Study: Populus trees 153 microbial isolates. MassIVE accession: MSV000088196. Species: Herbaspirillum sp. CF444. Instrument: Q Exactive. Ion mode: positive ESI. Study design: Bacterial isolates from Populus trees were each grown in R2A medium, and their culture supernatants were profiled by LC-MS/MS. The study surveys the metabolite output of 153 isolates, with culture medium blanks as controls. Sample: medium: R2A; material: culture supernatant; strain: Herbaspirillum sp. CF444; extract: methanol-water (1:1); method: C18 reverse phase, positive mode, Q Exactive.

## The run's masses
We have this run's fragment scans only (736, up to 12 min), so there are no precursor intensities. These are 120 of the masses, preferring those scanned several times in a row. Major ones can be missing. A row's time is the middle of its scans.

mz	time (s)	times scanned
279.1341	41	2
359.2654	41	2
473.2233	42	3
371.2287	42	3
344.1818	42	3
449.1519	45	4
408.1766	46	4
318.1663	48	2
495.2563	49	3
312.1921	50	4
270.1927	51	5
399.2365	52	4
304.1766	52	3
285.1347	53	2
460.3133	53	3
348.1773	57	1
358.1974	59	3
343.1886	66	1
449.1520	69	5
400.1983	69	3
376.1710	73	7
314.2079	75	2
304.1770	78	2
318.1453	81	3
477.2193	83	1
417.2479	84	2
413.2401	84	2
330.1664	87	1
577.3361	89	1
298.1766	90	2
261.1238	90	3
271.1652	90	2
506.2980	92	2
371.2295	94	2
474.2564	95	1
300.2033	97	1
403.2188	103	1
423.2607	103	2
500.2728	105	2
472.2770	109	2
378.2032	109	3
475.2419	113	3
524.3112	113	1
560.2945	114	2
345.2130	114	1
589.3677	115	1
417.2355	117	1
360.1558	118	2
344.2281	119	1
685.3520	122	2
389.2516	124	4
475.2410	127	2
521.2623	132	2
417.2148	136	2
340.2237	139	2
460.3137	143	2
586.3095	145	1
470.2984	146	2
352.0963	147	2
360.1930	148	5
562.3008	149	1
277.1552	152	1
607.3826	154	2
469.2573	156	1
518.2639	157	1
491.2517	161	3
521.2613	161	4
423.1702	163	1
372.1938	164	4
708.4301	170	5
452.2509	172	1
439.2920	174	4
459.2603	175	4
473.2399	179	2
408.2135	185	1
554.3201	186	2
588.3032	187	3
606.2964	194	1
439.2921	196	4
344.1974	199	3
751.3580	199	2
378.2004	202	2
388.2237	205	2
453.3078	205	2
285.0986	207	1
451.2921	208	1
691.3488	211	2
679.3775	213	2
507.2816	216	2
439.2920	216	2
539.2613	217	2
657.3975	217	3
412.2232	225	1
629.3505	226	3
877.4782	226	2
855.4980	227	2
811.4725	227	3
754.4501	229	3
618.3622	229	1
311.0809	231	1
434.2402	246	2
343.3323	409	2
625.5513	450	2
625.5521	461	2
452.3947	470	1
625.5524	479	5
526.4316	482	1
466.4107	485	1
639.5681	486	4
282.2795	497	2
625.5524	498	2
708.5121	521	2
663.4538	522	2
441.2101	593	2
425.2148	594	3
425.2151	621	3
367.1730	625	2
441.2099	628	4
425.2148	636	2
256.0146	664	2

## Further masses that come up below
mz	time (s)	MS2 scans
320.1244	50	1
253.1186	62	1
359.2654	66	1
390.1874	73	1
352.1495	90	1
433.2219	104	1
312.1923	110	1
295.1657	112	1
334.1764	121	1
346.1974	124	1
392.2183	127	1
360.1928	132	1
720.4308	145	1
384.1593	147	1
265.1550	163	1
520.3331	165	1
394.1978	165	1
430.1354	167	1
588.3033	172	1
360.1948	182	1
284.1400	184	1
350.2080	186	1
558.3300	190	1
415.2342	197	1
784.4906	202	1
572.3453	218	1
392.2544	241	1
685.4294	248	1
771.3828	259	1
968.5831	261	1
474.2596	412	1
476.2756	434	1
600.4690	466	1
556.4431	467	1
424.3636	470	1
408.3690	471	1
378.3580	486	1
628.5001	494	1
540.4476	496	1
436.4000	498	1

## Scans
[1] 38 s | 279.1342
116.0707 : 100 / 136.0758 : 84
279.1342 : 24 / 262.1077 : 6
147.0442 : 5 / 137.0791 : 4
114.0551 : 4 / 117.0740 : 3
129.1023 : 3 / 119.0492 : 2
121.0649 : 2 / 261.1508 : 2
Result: The precursor loses H3N (ammonia) to 262.1077. Characteristic ions: 136.0758 tyrosine immonium. [M+H]+ of tyrosyl-proline (C14H18N2O4); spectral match. NC(Cc1ccc(O)cc1)C(=O)N1CCCC1C(=O)O

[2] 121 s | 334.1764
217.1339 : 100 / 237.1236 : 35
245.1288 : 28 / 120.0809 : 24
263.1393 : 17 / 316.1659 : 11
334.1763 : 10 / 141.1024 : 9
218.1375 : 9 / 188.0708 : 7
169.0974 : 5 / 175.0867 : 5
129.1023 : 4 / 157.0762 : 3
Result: Assigned ions: 237.1236 C12H17N2O3+, 217.1339 C13H17N2O+. Tentatively Pro-Phe-Ala, CC(NC(=O)C(Cc1ccccc1)NC(=O)C1CCCN1)C(=O)O or a related isomer (C17H23N3O4, [M+H]+). Confidence 0.52.
Possible structures for C17H23N3O4 [M+H]+ (probability): Pro-Phe-Ala, CC(NC(=O)C(Cc1ccccc1)NC(=O)C1CCCN1)C(=O)O: 0.38; not listed: 0.62

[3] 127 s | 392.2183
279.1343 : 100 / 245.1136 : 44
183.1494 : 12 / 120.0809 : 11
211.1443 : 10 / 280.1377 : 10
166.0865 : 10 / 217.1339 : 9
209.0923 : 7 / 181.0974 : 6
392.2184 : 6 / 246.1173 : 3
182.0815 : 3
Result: Peaks explained: 279.1343 C14H19N2O4+, 245.1136 C10H17N2O5+, 211.1443 C11H19N2O2+, 183.1494 C10H19N2O+. Tentatively Ile-Pro-Tyr, CCC(C)C(N)C(=O)N1CCCC1C(=O)NC(Cc1ccc(O)cc1)C(=O)O or a related isomer (C20H29N3O5, [M+H]+). Confidence 0.52. Likely class: Carboxylic acids and derivatives.
Possible structures for C20H29N3O5 [M+H]+ (probability): Ile-Pro-Tyr, CCC(C)C(N)C(=O)N1CCCC1C(=O)NC(Cc1ccc(O)cc1)C(=O)O: 0.16; Leu-Pro-Tyr, CC(C)CC(N)C(=O)N1CCCC1C(=O)NC(Cc1ccc(O)cc1)C(=O)O: 0.11; not listed: 0.73

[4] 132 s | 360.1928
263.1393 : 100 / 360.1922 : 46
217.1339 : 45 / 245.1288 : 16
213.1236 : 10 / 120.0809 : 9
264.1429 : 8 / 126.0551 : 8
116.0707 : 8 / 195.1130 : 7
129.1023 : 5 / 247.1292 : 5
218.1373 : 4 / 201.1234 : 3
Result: Fragments: 263.1393 C14H19N2O3+, 217.1339 C13H17N2O+. Tentatively Pro-Pro-Phe, O=C(O)C(Cc1ccccc1)NC(=O)C1CCCN1C(=O)C1CCCN1 or a related isomer (C19H25N3O4, [M+H]+). Confidence 0.55. Likely class: Polypeptides.

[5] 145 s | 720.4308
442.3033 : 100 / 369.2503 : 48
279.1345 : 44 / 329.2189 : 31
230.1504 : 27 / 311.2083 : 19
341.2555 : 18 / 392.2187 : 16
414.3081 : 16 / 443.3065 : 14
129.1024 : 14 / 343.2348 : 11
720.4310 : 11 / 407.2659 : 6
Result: Assigned product ions: 369.2503 C18H33N4O4+, 329.2189 C15H29N4O4+. Tentatively CCC(C)C(NC(=O)C(NC(=O)C(CCCCN)NC(=O)C(N)C(C)O)C(C)C)C(=O)N1CCCC1C(=O)NC(Cc1ccc(O)cc1)C(=O)O or a related isomer (C35H57N7O9, [M+H]+). Confidence 0.50.

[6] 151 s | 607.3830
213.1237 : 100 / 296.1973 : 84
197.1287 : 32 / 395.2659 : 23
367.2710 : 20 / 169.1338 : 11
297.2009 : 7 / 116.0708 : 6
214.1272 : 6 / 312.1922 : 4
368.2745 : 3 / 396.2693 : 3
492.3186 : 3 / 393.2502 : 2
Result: Peaks explained: 296.1973 C15H26N3O3+, 213.1237 C10H17N2O3+, 197.1287 C10H17N2O2+. Tentatively CC(C)C(NC(=O)C1CCCN1)C(=O)NC(C(=O)NC(C(=O)N1CCCC1C(=O)N1CCCC1C(=O)O)C(C)C)C(C)C or a related isomer (C30H50N6O7, [M+H]+). Confidence 0.65.

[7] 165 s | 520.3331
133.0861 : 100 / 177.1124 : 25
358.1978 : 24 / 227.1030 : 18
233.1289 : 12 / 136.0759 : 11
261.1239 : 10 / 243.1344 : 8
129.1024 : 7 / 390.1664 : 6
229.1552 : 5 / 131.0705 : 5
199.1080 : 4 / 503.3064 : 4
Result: Assigned product ions: 177.1124 C8H17O4+, 133.0861 C6H13O3+. [M+NH4]+ of C22H46O12; probably undecaethylene glycol, OCCOCCOCCOCCOCCOCCOCCOCCOCCOCCOCCO or a near isomer. Confidence 0.78.
Possible structures for C22H46O12 [M+NH4]+ (probability): undecaethylene glycol, OCCOCCOCCOCCOCCOCCOCCOCCOCCOCCOCCO: 0.39; not listed: 0.61

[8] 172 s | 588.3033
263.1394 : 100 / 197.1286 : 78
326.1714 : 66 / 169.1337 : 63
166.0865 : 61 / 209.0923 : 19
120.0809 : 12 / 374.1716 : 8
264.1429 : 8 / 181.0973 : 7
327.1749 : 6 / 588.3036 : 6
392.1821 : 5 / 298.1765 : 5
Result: Assigned product ions: 326.1714 C15H24N3O5+, 263.1394 C14H19N2O3+, 197.1286 C10H17N2O2+, 169.1337 C9H17N2O+. [M+H]+ of C29H41N5O8; probably CC(C)C(NC(=O)C1CCCN1)C(=O)NC(CCC(=O)O)C(=O)N1CCCC1C(=O)NC(Cc1ccccc1)C(=O)O or a near isomer. Confidence 0.80. Likely class: Polypeptides.

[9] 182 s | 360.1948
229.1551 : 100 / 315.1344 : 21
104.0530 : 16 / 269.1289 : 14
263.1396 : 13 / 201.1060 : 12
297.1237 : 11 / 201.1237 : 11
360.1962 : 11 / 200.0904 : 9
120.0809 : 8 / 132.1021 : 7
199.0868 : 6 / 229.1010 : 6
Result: Peaks explained: 263.1396 C14H19N2O3+, 229.1551 C11H21N2O3+, 201.1060 C9H17N2OS+, 104.0530 C4H10NS+. Tentatively Met-Pro-Ile, CCC(C)C(NC(=O)C1CCCN1C(=O)C(N)CCSC)C(=O)O or a related isomer (C16H29N3O4S, [M+H]+). Confidence 0.50.

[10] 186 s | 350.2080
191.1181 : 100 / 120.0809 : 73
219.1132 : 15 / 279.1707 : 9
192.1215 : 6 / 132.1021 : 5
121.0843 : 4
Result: Assigned product ions: 279.1707 C15H23N2O3+, 219.1132 C12H15N2O2+, 191.1181 C11H15N2O+, 132.1021 C6H14NO2+. Tentatively Ala-Phe-Leu, CC(C)CC(NC(=O)C(Cc1ccccc1)NC(=O)C(C)N)C(=O)O or a related isomer (C18H27N3O4, [M+H]+). Confidence 0.51.
Possible structures for C18H27N3O4 [M+H]+ (probability): Ala-Phe-Leu, CC(C)CC(NC(=O)C(Cc1ccccc1)NC(=O)C(C)N)C(=O)O: 0.11; Ala-Phe-Ile, CCC(C)C(NC(=O)C(Cc1ccccc1)NC(=O)C(C)N)C(=O)O: 0.06; not listed: 0.83

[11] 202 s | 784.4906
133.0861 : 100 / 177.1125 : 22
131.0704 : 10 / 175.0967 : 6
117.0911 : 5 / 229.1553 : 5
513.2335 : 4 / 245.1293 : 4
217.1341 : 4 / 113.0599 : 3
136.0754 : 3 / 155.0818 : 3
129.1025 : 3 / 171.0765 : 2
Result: Assigned product ions: 177.1125 C8H17O4+, 175.0967 C8H15O4+, 133.0861 C6H13O3+, 131.0704 C6H11O3+. Tentatively HO-PEG17-OH, OCCOCCOCCOCCOCCOCCOCCOCCOCCOCCOCCOCCOCCOCCOCCOCCOCCO (C34H70O18, [M+NH4]+). Confidence 0.56.
Possible structures for C34H70O18 [M+NH4]+ (probability): HO-PEG17-OH, OCCOCCOCCOCCOCCOCCOCCOCCOCCOCCOCCOCCOCCOCCOCCOCCOCCO: 0.56; not listed: 0.44

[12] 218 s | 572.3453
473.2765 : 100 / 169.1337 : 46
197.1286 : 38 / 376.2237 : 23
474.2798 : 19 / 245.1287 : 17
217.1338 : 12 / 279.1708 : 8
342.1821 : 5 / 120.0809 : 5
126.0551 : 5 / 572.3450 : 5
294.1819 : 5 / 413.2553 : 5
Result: Assigned product ions: 473.2765 C25H37N4O5+, 197.1286 C10H17N2O2+, 169.1337 C9H17N2O+. Tentatively CC(C)CC(NC(=O)C(Cc1ccccc1)NC(=O)C1CCCN1C(=O)C1CCCN1C(=O)C(N)C(C)C)C(=O)O or a related isomer (C30H45N5O6, [M+H]+). Confidence 0.58.

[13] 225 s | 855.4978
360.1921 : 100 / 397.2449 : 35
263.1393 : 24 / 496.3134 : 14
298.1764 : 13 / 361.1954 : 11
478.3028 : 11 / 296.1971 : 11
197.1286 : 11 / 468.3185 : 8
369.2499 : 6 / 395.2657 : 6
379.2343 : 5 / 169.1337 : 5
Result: Peaks explained: 298.1764 C14H24N3O4+, 263.1393 C14H19N2O3+. Tentatively CC(C)C(NC(=O)C(NC(=O)C1CCCN1C(=O)C(N)C(C)O)C(C)C)C(=O)NC(C(=O)N1CCCC1C(=O)N1CCCC1C(=O)NC(Cc1ccccc1)C(=O)O)C(C)C or a related isomer (C43H66N8O10, [M+H]+). Confidence 0.63.

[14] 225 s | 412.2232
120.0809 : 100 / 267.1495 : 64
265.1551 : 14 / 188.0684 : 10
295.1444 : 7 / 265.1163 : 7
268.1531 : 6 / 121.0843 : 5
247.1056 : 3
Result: Fragment formulas: 295.1444 C18H19N2O2+, 267.1495 C17H19N2O+, 265.1551 C14H21N2O3+. [M+H]+ of C23H29N3O4; probably Phe-Phe-Val, CC(C)C(NC(=O)C(Cc1ccccc1)NC(=O)C(N)Cc1ccccc1)C(=O)O or a near isomer. Confidence 0.73.

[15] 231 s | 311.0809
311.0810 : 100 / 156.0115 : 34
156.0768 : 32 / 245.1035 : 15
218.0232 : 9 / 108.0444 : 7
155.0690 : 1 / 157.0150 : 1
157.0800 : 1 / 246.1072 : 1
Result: Peaks explained: 245.1035 C12H13N4O2+, 156.0768 C6H10N3O2+, 156.0115 C6H6NO2S+. [M+H]+, C12H14N4O4S, COc1cc(NS(=O)(=O)c2ccc(N)cc2)nc(OC)n1, Sulfadimethoxine [level 2] No standard was run, so an isomer is possible.

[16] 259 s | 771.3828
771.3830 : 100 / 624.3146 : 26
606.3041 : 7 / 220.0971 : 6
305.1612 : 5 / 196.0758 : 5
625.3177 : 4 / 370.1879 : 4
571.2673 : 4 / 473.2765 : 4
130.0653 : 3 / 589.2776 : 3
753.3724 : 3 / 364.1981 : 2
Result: Fragment formulas: 624.3146 C31H42N7O7+, 606.3041 C31H40N7O6+, 220.0971 C12H14NO3+. Tentatively Deoxykasumigamide, NC(N)=NCCCC(NC(=O)CC(O)C(Cc1c[nH]c2ccccc12)NC(=O)CCNC(=O)C(O)Cc1ccccc1)C(=O)NC(Cc1ccccc1)C(=O)O or a related isomer (C40H50N8O8, [M+H]+). Confidence 0.52.
Possible structures for C40H50N8O8 [M+H]+ (probability): Deoxykasumigamide, NC(N)=NCCCC(NC(=O)CC(O)C(Cc1c[nH]c2ccccc12)NC(=O)CCNC(=O)C(O)Cc1ccccc1)C(=O)NC(Cc1ccccc1)C(=O)O: 0.37; not listed: 0.63

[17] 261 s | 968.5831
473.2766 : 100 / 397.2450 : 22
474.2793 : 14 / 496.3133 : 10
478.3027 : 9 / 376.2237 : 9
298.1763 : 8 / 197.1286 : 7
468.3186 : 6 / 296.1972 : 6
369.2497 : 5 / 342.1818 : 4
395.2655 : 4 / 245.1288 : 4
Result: Fragments: 298.1763 C14H24N3O4+, 197.1286 C10H17N2O2+. Tentatively CC(C)CC(NC(=O)C(Cc1ccccc1)NC(=O)C1CCCN1C(=O)C1CCCN1C(=O)C(NC(=O)C(NC(=O)C(NC(=O)C1CCCN1C(=O)C(N)C(C)O)C(C)C)C(C)C)C(C)C)C(=O)O or a related isomer (C49H77N9O11, [M+H]+). Confidence 0.50. Likely class: Polypeptides.
Possible structures for C49H77N9O11 [M+H]+ (probability): CC(C)CC(NC(=O)C(Cc1ccccc1)NC(=O)C1CCCN1C(=O)C1CCCN1C(=O)C(NC(=O)C(NC(=O)C(NC(=O)C1CCCN1C(=O)C(N)C(C)O)C(C)C)C(C)C)C(C)C)C(=O)O: 0.38; not listed: 0.62

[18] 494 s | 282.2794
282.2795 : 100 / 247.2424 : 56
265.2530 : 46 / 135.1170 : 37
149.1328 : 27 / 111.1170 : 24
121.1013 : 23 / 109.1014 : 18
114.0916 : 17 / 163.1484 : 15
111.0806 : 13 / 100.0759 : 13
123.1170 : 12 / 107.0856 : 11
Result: Peaks explained: 265.2530 C18H33O+, 247.2424 C18H31+, 135.1170 C10H15+. Tentatively the lipid FA 18:1 amide (C18H35NO, [M+H]+). Confidence 0.52.

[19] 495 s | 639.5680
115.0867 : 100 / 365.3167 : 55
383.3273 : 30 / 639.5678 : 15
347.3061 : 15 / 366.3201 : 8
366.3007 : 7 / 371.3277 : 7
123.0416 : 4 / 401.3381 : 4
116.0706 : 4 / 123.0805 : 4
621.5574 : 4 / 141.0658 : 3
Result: Fragments: 365.3167 C22H41N2O2+, 115.0867 C5H11N2O+. Tentatively CCCCCCCCCCCCCC(=O)OC(CCCCCCCCCC)CCCCCCCC(=O)NC(CCCN)C(=O)O or a related isomer (C38H74N2O5, [M+H]+). Confidence 0.52.

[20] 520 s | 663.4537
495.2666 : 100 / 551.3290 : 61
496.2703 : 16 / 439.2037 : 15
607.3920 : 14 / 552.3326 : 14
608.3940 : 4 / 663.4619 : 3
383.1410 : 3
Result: Assigned product ions: 551.3290 C34H48O4P+, 495.2666 C30H40O4P+, 439.2037 C26H32O4P+. Putatively Tris(2,4-di-tert-butylphenyl)phosphate (C42H63O4P, [M+H]+): CC(C)(C)c1ccc(OP(=O)(Oc2ccc(C(C)(C)C)cc2C(C)(C)C)Oc2ccc(C(C)(C)C)cc2C(C)(C)C)c(C(C)(C)C)c1

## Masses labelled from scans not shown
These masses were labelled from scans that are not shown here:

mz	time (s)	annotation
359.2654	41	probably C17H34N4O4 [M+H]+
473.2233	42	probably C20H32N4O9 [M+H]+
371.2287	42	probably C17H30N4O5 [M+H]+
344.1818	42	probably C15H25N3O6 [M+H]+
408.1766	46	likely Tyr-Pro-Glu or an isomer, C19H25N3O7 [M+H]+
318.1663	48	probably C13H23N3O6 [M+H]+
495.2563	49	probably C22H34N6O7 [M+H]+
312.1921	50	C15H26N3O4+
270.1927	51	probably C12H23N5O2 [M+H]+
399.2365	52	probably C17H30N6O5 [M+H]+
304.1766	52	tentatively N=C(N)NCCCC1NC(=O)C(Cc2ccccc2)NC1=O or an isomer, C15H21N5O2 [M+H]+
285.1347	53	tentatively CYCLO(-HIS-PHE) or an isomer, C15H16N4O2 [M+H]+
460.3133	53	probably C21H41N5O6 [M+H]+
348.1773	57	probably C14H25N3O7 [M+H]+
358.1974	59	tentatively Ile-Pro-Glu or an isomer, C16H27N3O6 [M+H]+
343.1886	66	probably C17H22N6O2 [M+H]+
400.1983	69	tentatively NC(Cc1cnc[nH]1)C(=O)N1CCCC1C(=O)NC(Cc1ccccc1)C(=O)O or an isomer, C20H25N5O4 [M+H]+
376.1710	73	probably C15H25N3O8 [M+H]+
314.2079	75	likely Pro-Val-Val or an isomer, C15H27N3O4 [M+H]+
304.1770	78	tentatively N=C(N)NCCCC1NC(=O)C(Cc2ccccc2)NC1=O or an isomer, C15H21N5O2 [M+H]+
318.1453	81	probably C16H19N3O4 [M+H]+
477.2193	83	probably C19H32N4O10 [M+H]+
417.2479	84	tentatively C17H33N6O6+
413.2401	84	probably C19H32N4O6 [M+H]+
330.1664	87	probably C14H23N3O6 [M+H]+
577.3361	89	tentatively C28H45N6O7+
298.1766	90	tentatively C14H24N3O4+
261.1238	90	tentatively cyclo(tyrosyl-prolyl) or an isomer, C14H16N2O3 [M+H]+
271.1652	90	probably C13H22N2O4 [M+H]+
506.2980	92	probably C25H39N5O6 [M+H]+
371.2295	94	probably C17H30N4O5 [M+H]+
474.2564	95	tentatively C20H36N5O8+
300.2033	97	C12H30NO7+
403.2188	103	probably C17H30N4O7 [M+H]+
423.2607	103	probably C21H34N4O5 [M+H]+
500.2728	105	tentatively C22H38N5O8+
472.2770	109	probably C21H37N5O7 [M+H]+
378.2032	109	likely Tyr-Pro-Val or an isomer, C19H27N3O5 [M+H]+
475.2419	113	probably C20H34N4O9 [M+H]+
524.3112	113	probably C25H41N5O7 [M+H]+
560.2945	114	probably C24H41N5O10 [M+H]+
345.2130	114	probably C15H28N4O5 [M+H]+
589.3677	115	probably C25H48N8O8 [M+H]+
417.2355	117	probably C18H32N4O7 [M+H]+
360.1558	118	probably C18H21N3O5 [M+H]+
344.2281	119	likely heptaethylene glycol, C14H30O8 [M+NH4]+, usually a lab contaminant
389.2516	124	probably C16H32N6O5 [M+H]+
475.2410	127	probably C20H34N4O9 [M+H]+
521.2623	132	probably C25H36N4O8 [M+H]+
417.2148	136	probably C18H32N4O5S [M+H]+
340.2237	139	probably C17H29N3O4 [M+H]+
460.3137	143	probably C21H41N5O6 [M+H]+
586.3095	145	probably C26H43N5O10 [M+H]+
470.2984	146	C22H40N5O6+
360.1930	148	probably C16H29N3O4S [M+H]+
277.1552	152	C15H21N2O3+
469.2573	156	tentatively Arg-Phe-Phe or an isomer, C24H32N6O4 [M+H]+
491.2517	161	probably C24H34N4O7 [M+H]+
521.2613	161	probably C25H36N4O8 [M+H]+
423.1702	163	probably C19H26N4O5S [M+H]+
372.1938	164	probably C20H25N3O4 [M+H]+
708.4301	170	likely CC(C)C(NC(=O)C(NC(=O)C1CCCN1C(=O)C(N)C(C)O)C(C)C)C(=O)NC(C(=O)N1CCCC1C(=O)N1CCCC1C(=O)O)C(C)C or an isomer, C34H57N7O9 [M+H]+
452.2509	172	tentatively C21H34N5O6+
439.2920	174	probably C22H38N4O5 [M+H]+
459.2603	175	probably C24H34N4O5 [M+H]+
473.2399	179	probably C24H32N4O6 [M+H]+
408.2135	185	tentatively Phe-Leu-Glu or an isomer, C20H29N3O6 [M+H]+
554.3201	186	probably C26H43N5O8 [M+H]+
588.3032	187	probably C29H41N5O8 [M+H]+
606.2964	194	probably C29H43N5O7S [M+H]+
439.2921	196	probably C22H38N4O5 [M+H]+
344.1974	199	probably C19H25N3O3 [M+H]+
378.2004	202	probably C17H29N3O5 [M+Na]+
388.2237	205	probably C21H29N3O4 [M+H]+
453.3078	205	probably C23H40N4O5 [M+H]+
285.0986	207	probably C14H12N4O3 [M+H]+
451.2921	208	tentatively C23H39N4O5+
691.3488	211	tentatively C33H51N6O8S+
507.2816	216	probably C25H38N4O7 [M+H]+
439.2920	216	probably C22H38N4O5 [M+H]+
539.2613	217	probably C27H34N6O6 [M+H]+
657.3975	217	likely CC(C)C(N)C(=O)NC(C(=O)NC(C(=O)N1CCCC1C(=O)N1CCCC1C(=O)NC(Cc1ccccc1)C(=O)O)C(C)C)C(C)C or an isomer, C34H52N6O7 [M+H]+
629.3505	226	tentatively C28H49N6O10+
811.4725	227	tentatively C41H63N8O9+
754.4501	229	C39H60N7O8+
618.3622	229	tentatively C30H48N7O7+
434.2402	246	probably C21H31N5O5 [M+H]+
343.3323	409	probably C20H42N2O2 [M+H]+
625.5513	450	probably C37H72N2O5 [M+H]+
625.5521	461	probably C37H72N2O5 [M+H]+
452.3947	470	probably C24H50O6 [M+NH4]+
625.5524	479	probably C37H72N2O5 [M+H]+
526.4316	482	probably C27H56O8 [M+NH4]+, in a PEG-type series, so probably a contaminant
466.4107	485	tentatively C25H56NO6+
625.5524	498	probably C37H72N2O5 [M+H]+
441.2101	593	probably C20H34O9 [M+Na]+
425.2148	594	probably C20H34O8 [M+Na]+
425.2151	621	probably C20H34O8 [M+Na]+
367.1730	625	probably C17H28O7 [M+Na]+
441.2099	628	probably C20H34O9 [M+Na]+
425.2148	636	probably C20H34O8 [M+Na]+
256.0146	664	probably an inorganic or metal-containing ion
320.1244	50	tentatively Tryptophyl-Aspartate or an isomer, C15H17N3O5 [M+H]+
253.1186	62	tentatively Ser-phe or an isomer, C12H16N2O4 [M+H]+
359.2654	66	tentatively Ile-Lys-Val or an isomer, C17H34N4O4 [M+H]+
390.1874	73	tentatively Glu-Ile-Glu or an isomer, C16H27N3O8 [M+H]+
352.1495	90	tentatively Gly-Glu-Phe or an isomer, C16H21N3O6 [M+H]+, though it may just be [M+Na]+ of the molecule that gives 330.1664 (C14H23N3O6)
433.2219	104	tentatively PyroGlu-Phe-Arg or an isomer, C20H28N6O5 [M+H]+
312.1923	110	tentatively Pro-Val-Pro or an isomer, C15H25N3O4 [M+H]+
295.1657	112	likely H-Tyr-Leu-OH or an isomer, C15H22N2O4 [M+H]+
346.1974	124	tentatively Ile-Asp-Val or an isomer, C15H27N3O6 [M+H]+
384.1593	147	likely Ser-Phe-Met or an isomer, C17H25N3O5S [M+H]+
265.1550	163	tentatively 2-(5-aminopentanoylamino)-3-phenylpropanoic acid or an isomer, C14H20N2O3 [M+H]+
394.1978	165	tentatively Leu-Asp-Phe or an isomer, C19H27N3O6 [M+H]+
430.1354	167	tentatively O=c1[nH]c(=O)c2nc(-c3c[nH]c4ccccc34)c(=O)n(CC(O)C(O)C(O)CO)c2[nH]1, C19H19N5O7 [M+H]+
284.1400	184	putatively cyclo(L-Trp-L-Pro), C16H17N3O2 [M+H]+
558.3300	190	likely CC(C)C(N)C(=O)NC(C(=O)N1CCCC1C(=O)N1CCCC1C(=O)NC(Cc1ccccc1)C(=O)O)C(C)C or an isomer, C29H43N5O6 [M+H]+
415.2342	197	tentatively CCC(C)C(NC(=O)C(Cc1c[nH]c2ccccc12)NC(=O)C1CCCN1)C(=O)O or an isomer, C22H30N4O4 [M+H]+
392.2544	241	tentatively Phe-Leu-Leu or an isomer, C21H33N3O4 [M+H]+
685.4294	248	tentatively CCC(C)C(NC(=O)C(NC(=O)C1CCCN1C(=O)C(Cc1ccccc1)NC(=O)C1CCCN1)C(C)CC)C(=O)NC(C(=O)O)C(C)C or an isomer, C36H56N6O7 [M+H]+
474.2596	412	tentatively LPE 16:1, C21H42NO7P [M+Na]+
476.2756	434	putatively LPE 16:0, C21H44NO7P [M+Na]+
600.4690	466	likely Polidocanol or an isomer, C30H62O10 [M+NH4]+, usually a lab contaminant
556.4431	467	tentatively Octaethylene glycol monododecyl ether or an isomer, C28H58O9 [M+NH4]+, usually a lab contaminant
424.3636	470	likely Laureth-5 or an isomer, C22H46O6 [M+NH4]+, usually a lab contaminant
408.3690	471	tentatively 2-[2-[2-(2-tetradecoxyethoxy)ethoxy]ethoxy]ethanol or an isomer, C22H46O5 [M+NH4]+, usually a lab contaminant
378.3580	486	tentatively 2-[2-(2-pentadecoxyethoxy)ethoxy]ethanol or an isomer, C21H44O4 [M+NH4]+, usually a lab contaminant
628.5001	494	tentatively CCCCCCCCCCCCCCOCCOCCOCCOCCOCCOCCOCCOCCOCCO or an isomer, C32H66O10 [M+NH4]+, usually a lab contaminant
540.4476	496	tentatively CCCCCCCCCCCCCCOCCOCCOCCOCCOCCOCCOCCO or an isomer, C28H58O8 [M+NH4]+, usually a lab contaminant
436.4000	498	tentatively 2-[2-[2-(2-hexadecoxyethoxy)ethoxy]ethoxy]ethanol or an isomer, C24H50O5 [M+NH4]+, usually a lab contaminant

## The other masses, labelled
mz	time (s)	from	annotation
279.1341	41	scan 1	putatively tyrosyl-proline, C14H18N2O4 [M+H]+
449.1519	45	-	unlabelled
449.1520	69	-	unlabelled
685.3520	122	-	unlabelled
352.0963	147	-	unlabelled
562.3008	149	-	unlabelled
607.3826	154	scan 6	tentatively CC(C)C(NC(=O)C1CCCN1)C(=O)NC(C(=O)NC(C(=O)N1CCCC1C(=O)N1CCCC1C(=O)O)C(C)C)C(C)C or an isomer, C30H50N6O7 [M+H]+
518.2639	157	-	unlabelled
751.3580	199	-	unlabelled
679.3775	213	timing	probably [M+Na]+ of the molecule that gives 657.3975 (C34H52N6O7)
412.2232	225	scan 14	likely Phe-Phe-Val or an isomer, C23H29N3O4 [M+H]+
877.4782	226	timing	probably [M+Na]+ of the molecule that gives 855.4980 (C43H66N8O10)
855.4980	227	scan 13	tentatively CC(C)C(NC(=O)C(NC(=O)C1CCCN1C(=O)C(N)C(C)O)C(C)C)C(=O)NC(C(=O)N1CCCC1C(=O)N1CCCC1C(=O)NC(Cc1ccccc1)C(=O)O)C(C)C or an isomer, C43H66N8O10 [M+H]+
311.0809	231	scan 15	putatively Sulfadimethoxine, C12H14N4O4S [M+H]+, often an added standard
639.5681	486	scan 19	tentatively CCCCCCCCCCCCCC(=O)OC(CCCCCCCCCC)CCCCCCCC(=O)NC(CCCN)C(=O)O or an isomer, C38H74N2O5 [M+H]+
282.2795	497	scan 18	tentatively FA 18:1 amide, C18H35NO [M+H]+, usually a lab contaminant
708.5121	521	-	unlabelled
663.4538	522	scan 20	putatively Tris(2,4-di-tert-butylphenyl)phosphate, C42H63O4P [M+H]+, usually a lab contaminant
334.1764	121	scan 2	tentatively Pro-Phe-Ala or an isomer, C17H23N3O4 [M+H]+
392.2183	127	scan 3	tentatively Ile-Pro-Tyr or an isomer, C20H29N3O5 [M+H]+
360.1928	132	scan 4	tentatively Pro-Pro-Phe or an isomer, C19H25N3O4 [M+H]+
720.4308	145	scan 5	tentatively CCC(C)C(NC(=O)C(NC(=O)C(CCCCN)NC(=O)C(N)C(C)O)C(C)C)C(=O)N1CCCC1C(=O)NC(Cc1ccc(O)cc1)C(=O)O or an isomer, C35H57N7O9 [M+H]+
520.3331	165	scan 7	likely undecaethylene glycol or an isomer, C22H46O12 [M+NH4]+, usually a lab contaminant
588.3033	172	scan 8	likely CC(C)C(NC(=O)C1CCCN1)C(=O)NC(CCC(=O)O)C(=O)N1CCCC1C(=O)NC(Cc1ccccc1)C(=O)O or an isomer, C29H41N5O8 [M+H]+
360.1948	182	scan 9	tentatively Met-Pro-Ile or an isomer, C16H29N3O4S [M+H]+
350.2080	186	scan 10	tentatively Ala-Phe-Leu or an isomer, C18H27N3O4 [M+H]+
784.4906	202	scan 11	tentatively HO-PEG17-OH, C34H70O18 [M+NH4]+, usually a lab contaminant
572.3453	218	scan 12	tentatively CC(C)CC(NC(=O)C(Cc1ccccc1)NC(=O)C1CCCN1C(=O)C1CCCN1C(=O)C(N)C(C)C)C(=O)O or an isomer, C30H45N5O6 [M+H]+
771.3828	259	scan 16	tentatively Deoxykasumigamide or an isomer, C40H50N8O8 [M+H]+
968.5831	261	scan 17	tentatively CC(C)CC(NC(=O)C(Cc1ccccc1)NC(=O)C1CCCN1C(=O)C1CCCN1C(=O)C(NC(=O)C(NC(=O)C(NC(=O)C1CCCN1C(=O)C(N)C(C)O)C(C)C)C(C)C)C(C)C)C(=O)O or an isomer, C49H77N9O11 [M+H]+

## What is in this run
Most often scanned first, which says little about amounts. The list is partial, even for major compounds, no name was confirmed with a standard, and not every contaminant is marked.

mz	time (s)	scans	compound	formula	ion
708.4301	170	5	likely CC(C)C(NC(=O)C(NC(=O)C1CCCN1C(=O)C(N)C(C)O)C(C)C)C(=O)NC(C(=O)N1CCCC1C(=O)N1CCCC1C(=O)O)C(C)C or an isomer	C34H57N7O9	[M+H]+
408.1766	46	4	likely Tyr-Pro-Glu or an isomer	C19H25N3O7	[M+H]+
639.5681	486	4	tentatively CCCCCCCCCCCCCC(=O)OC(CCCCCCCCCC)CCCCCCCC(=O)NC(CCCN)C(=O)O or an isomer	C38H74N2O5	[M+H]+
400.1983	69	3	tentatively NC(Cc1cnc[nH]1)C(=O)N1CCCC1C(=O)NC(Cc1ccccc1)C(=O)O or an isomer	C20H25N5O4	[M+H]+
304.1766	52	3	tentatively N=C(N)NCCCC1NC(=O)C(Cc2ccccc2)NC1=O or an isomer	C15H21N5O2	[M+H]+
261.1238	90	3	tentatively cyclo(tyrosyl-prolyl) or an isomer	C14H16N2O3	[M+H]+
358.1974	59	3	tentatively Ile-Pro-Glu or an isomer	C16H27N3O6	[M+H]+
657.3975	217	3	likely CC(C)C(N)C(=O)NC(C(=O)NC(C(=O)N1CCCC1C(=O)N1CCCC1C(=O)NC(Cc1ccccc1)C(=O)O)C(C)C)C(C)C or an isomer	C34H52N6O7	[M+H]+
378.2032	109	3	likely Tyr-Pro-Val or an isomer	C19H27N3O5	[M+H]+
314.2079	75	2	likely Pro-Val-Val or an isomer	C15H27N3O4	[M+H]+
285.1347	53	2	tentatively CYCLO(-HIS-PHE) or an isomer	C15H16N4O2	[M+H]+
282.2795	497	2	tentatively FA 18:1 amide, usually a lab contaminant	C18H35NO	[M+H]+
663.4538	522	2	putatively Tris(2,4-di-tert-butylphenyl)phosphate, usually a lab contaminant	C42H63O4P	[M+H]+
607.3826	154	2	tentatively CC(C)C(NC(=O)C1CCCN1)C(=O)NC(C(=O)NC(C(=O)N1CCCC1C(=O)N1CCCC1C(=O)O)C(C)C)C(C)C or an isomer	C30H50N6O7	[M+H]+
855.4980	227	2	tentatively CC(C)C(NC(=O)C(NC(=O)C1CCCN1C(=O)C(N)C(C)O)C(C)C)C(=O)NC(C(=O)N1CCCC1C(=O)N1CCCC1C(=O)NC(Cc1ccccc1)C(=O)O)C(C)C or an isomer	C43H66N8O10	[M+H]+
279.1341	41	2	putatively tyrosyl-proline	C14H18N2O4	[M+H]+
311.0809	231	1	putatively Sulfadimethoxine, often an added standard	C12H14N4O4S	[M+H]+
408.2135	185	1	tentatively Phe-Leu-Glu or an isomer	C20H29N3O6	[M+H]+
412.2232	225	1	likely Phe-Phe-Val or an isomer	C23H29N3O4	[M+H]+
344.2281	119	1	likely heptaethylene glycol, usually a lab contaminant	C14H30O8	[M+NH4]+
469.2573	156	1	tentatively Arg-Phe-Phe or an isomer	C24H32N6O4	[M+H]+
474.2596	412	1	tentatively LPE 16:1	C21H42NO7P	[M+Na]+
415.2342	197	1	tentatively CCC(C)C(NC(=O)C(Cc1c[nH]c2ccccc12)NC(=O)C1CCCN1)C(=O)O or an isomer	C22H30N4O4	[M+H]+
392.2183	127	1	tentatively Ile-Pro-Tyr or an isomer	C20H29N3O5	[M+H]+
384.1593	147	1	likely Ser-Phe-Met or an isomer	C17H25N3O5S	[M+H]+
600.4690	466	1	likely Polidocanol or an isomer, usually a lab contaminant	C30H62O10	[M+NH4]+
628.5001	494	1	tentatively CCCCCCCCCCCCCCOCCOCCOCCOCCOCCOCCOCCOCCOCCO or an isomer, usually a lab contaminant	C32H66O10	[M+NH4]+
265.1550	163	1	tentatively 2-(5-aminopentanoylamino)-3-phenylpropanoic acid or an isomer	C14H20N2O3	[M+H]+
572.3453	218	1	tentatively CC(C)CC(NC(=O)C(Cc1ccccc1)NC(=O)C1CCCN1C(=O)C1CCCN1C(=O)C(N)C(C)C)C(=O)O or an isomer	C30H45N5O6	[M+H]+
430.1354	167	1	tentatively O=c1[nH]c(=O)c2nc(-c3c[nH]c4ccccc34)c(=O)n(CC(O)C(O)C(O)CO)c2[nH]1	C19H19N5O7	[M+H]+
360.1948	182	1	tentatively Met-Pro-Ile or an isomer	C16H29N3O4S	[M+H]+
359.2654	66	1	tentatively Ile-Lys-Val or an isomer	C17H34N4O4	[M+H]+
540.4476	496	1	tentatively CCCCCCCCCCCCCCOCCOCCOCCOCCOCCOCCOCCO or an isomer, usually a lab contaminant	C28H58O8	[M+NH4]+
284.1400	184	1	putatively cyclo(L-Trp-L-Pro)	C16H17N3O2	[M+H]+
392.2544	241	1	tentatively Phe-Leu-Leu or an isomer	C21H33N3O4	[M+H]+
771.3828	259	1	tentatively Deoxykasumigamide or an isomer	C40H50N8O8	[M+H]+
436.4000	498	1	tentatively 2-[2-[2-(2-hexadecoxyethoxy)ethoxy]ethoxy]ethanol or an isomer, usually a lab contaminant	C24H50O5	[M+NH4]+
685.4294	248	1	tentatively CCC(C)C(NC(=O)C(NC(=O)C1CCCN1C(=O)C(Cc1ccccc1)NC(=O)C1CCCN1)C(C)CC)C(=O)NC(C(=O)O)C(C)C or an isomer	C36H56N6O7	[M+H]+
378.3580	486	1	tentatively 2-[2-(2-pentadecoxyethoxy)ethoxy]ethanol or an isomer, usually a lab contaminant	C21H44O4	[M+NH4]+
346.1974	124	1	tentatively Ile-Asp-Val or an isomer	C15H27N3O6	[M+H]+
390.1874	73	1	tentatively Glu-Ile-Glu or an isomer	C16H27N3O8	[M+H]+
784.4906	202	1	tentatively HO-PEG17-OH, usually a lab contaminant	C34H70O18	[M+NH4]+
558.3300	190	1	likely CC(C)C(N)C(=O)NC(C(=O)N1CCCC1C(=O)N1CCCC1C(=O)NC(Cc1ccccc1)C(=O)O)C(C)C or an isomer	C29H43N5O6	[M+H]+
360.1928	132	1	tentatively Pro-Pro-Phe or an isomer	C19H25N3O4	[M+H]+
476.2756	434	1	putatively LPE 16:0	C21H44NO7P	[M+Na]+
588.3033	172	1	likely CC(C)C(NC(=O)C1CCCN1)C(=O)NC(CCC(=O)O)C(=O)N1CCCC1C(=O)NC(Cc1ccccc1)C(=O)O or an isomer	C29H41N5O8	[M+H]+
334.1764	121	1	tentatively Pro-Phe-Ala or an isomer	C17H23N3O4	[M+H]+
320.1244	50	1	tentatively Tryptophyl-Aspartate or an isomer	C15H17N3O5	[M+H]+
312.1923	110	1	tentatively Pro-Val-Pro or an isomer	C15H25N3O4	[M+H]+
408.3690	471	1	tentatively 2-[2-[2-(2-tetradecoxyethoxy)ethoxy]ethoxy]ethanol or an isomer, usually a lab contaminant	C22H46O5	[M+NH4]+
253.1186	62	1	tentatively Ser-phe or an isomer	C12H16N2O4	[M+H]+
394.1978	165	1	tentatively Leu-Asp-Phe or an isomer	C19H27N3O6	[M+H]+
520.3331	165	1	likely undecaethylene glycol or an isomer, usually a lab contaminant	C22H46O12	[M+NH4]+
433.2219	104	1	tentatively PyroGlu-Phe-Arg or an isomer	C20H28N6O5	[M+H]+
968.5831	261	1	tentatively CC(C)CC(NC(=O)C(Cc1ccccc1)NC(=O)C1CCCN1C(=O)C1CCCN1C(=O)C(NC(=O)C(NC(=O)C(NC(=O)C1CCCN1C(=O)C(N)C(C)O)C(C)C)C(C)C)C(C)C)C(=O)O or an isomer	C49H77N9O11	[M+H]+
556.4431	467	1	tentatively Octaethylene glycol monododecyl ether or an isomer, usually a lab contaminant	C28H58O9	[M+NH4]+
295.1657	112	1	likely H-Tyr-Leu-OH or an isomer	C15H22N2O4	[M+H]+
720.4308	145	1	tentatively CCC(C)C(NC(=O)C(NC(=O)C(CCCCN)NC(=O)C(N)C(C)O)C(C)C)C(=O)N1CCCC1C(=O)NC(Cc1ccc(O)cc1)C(=O)O or an isomer	C35H57N7O9	[M+H]+
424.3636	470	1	likely Laureth-5 or an isomer, usually a lab contaminant	C22H46O6	[M+NH4]+
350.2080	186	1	tentatively Ala-Phe-Leu or an isomer	C18H27N3O4	[M+H]+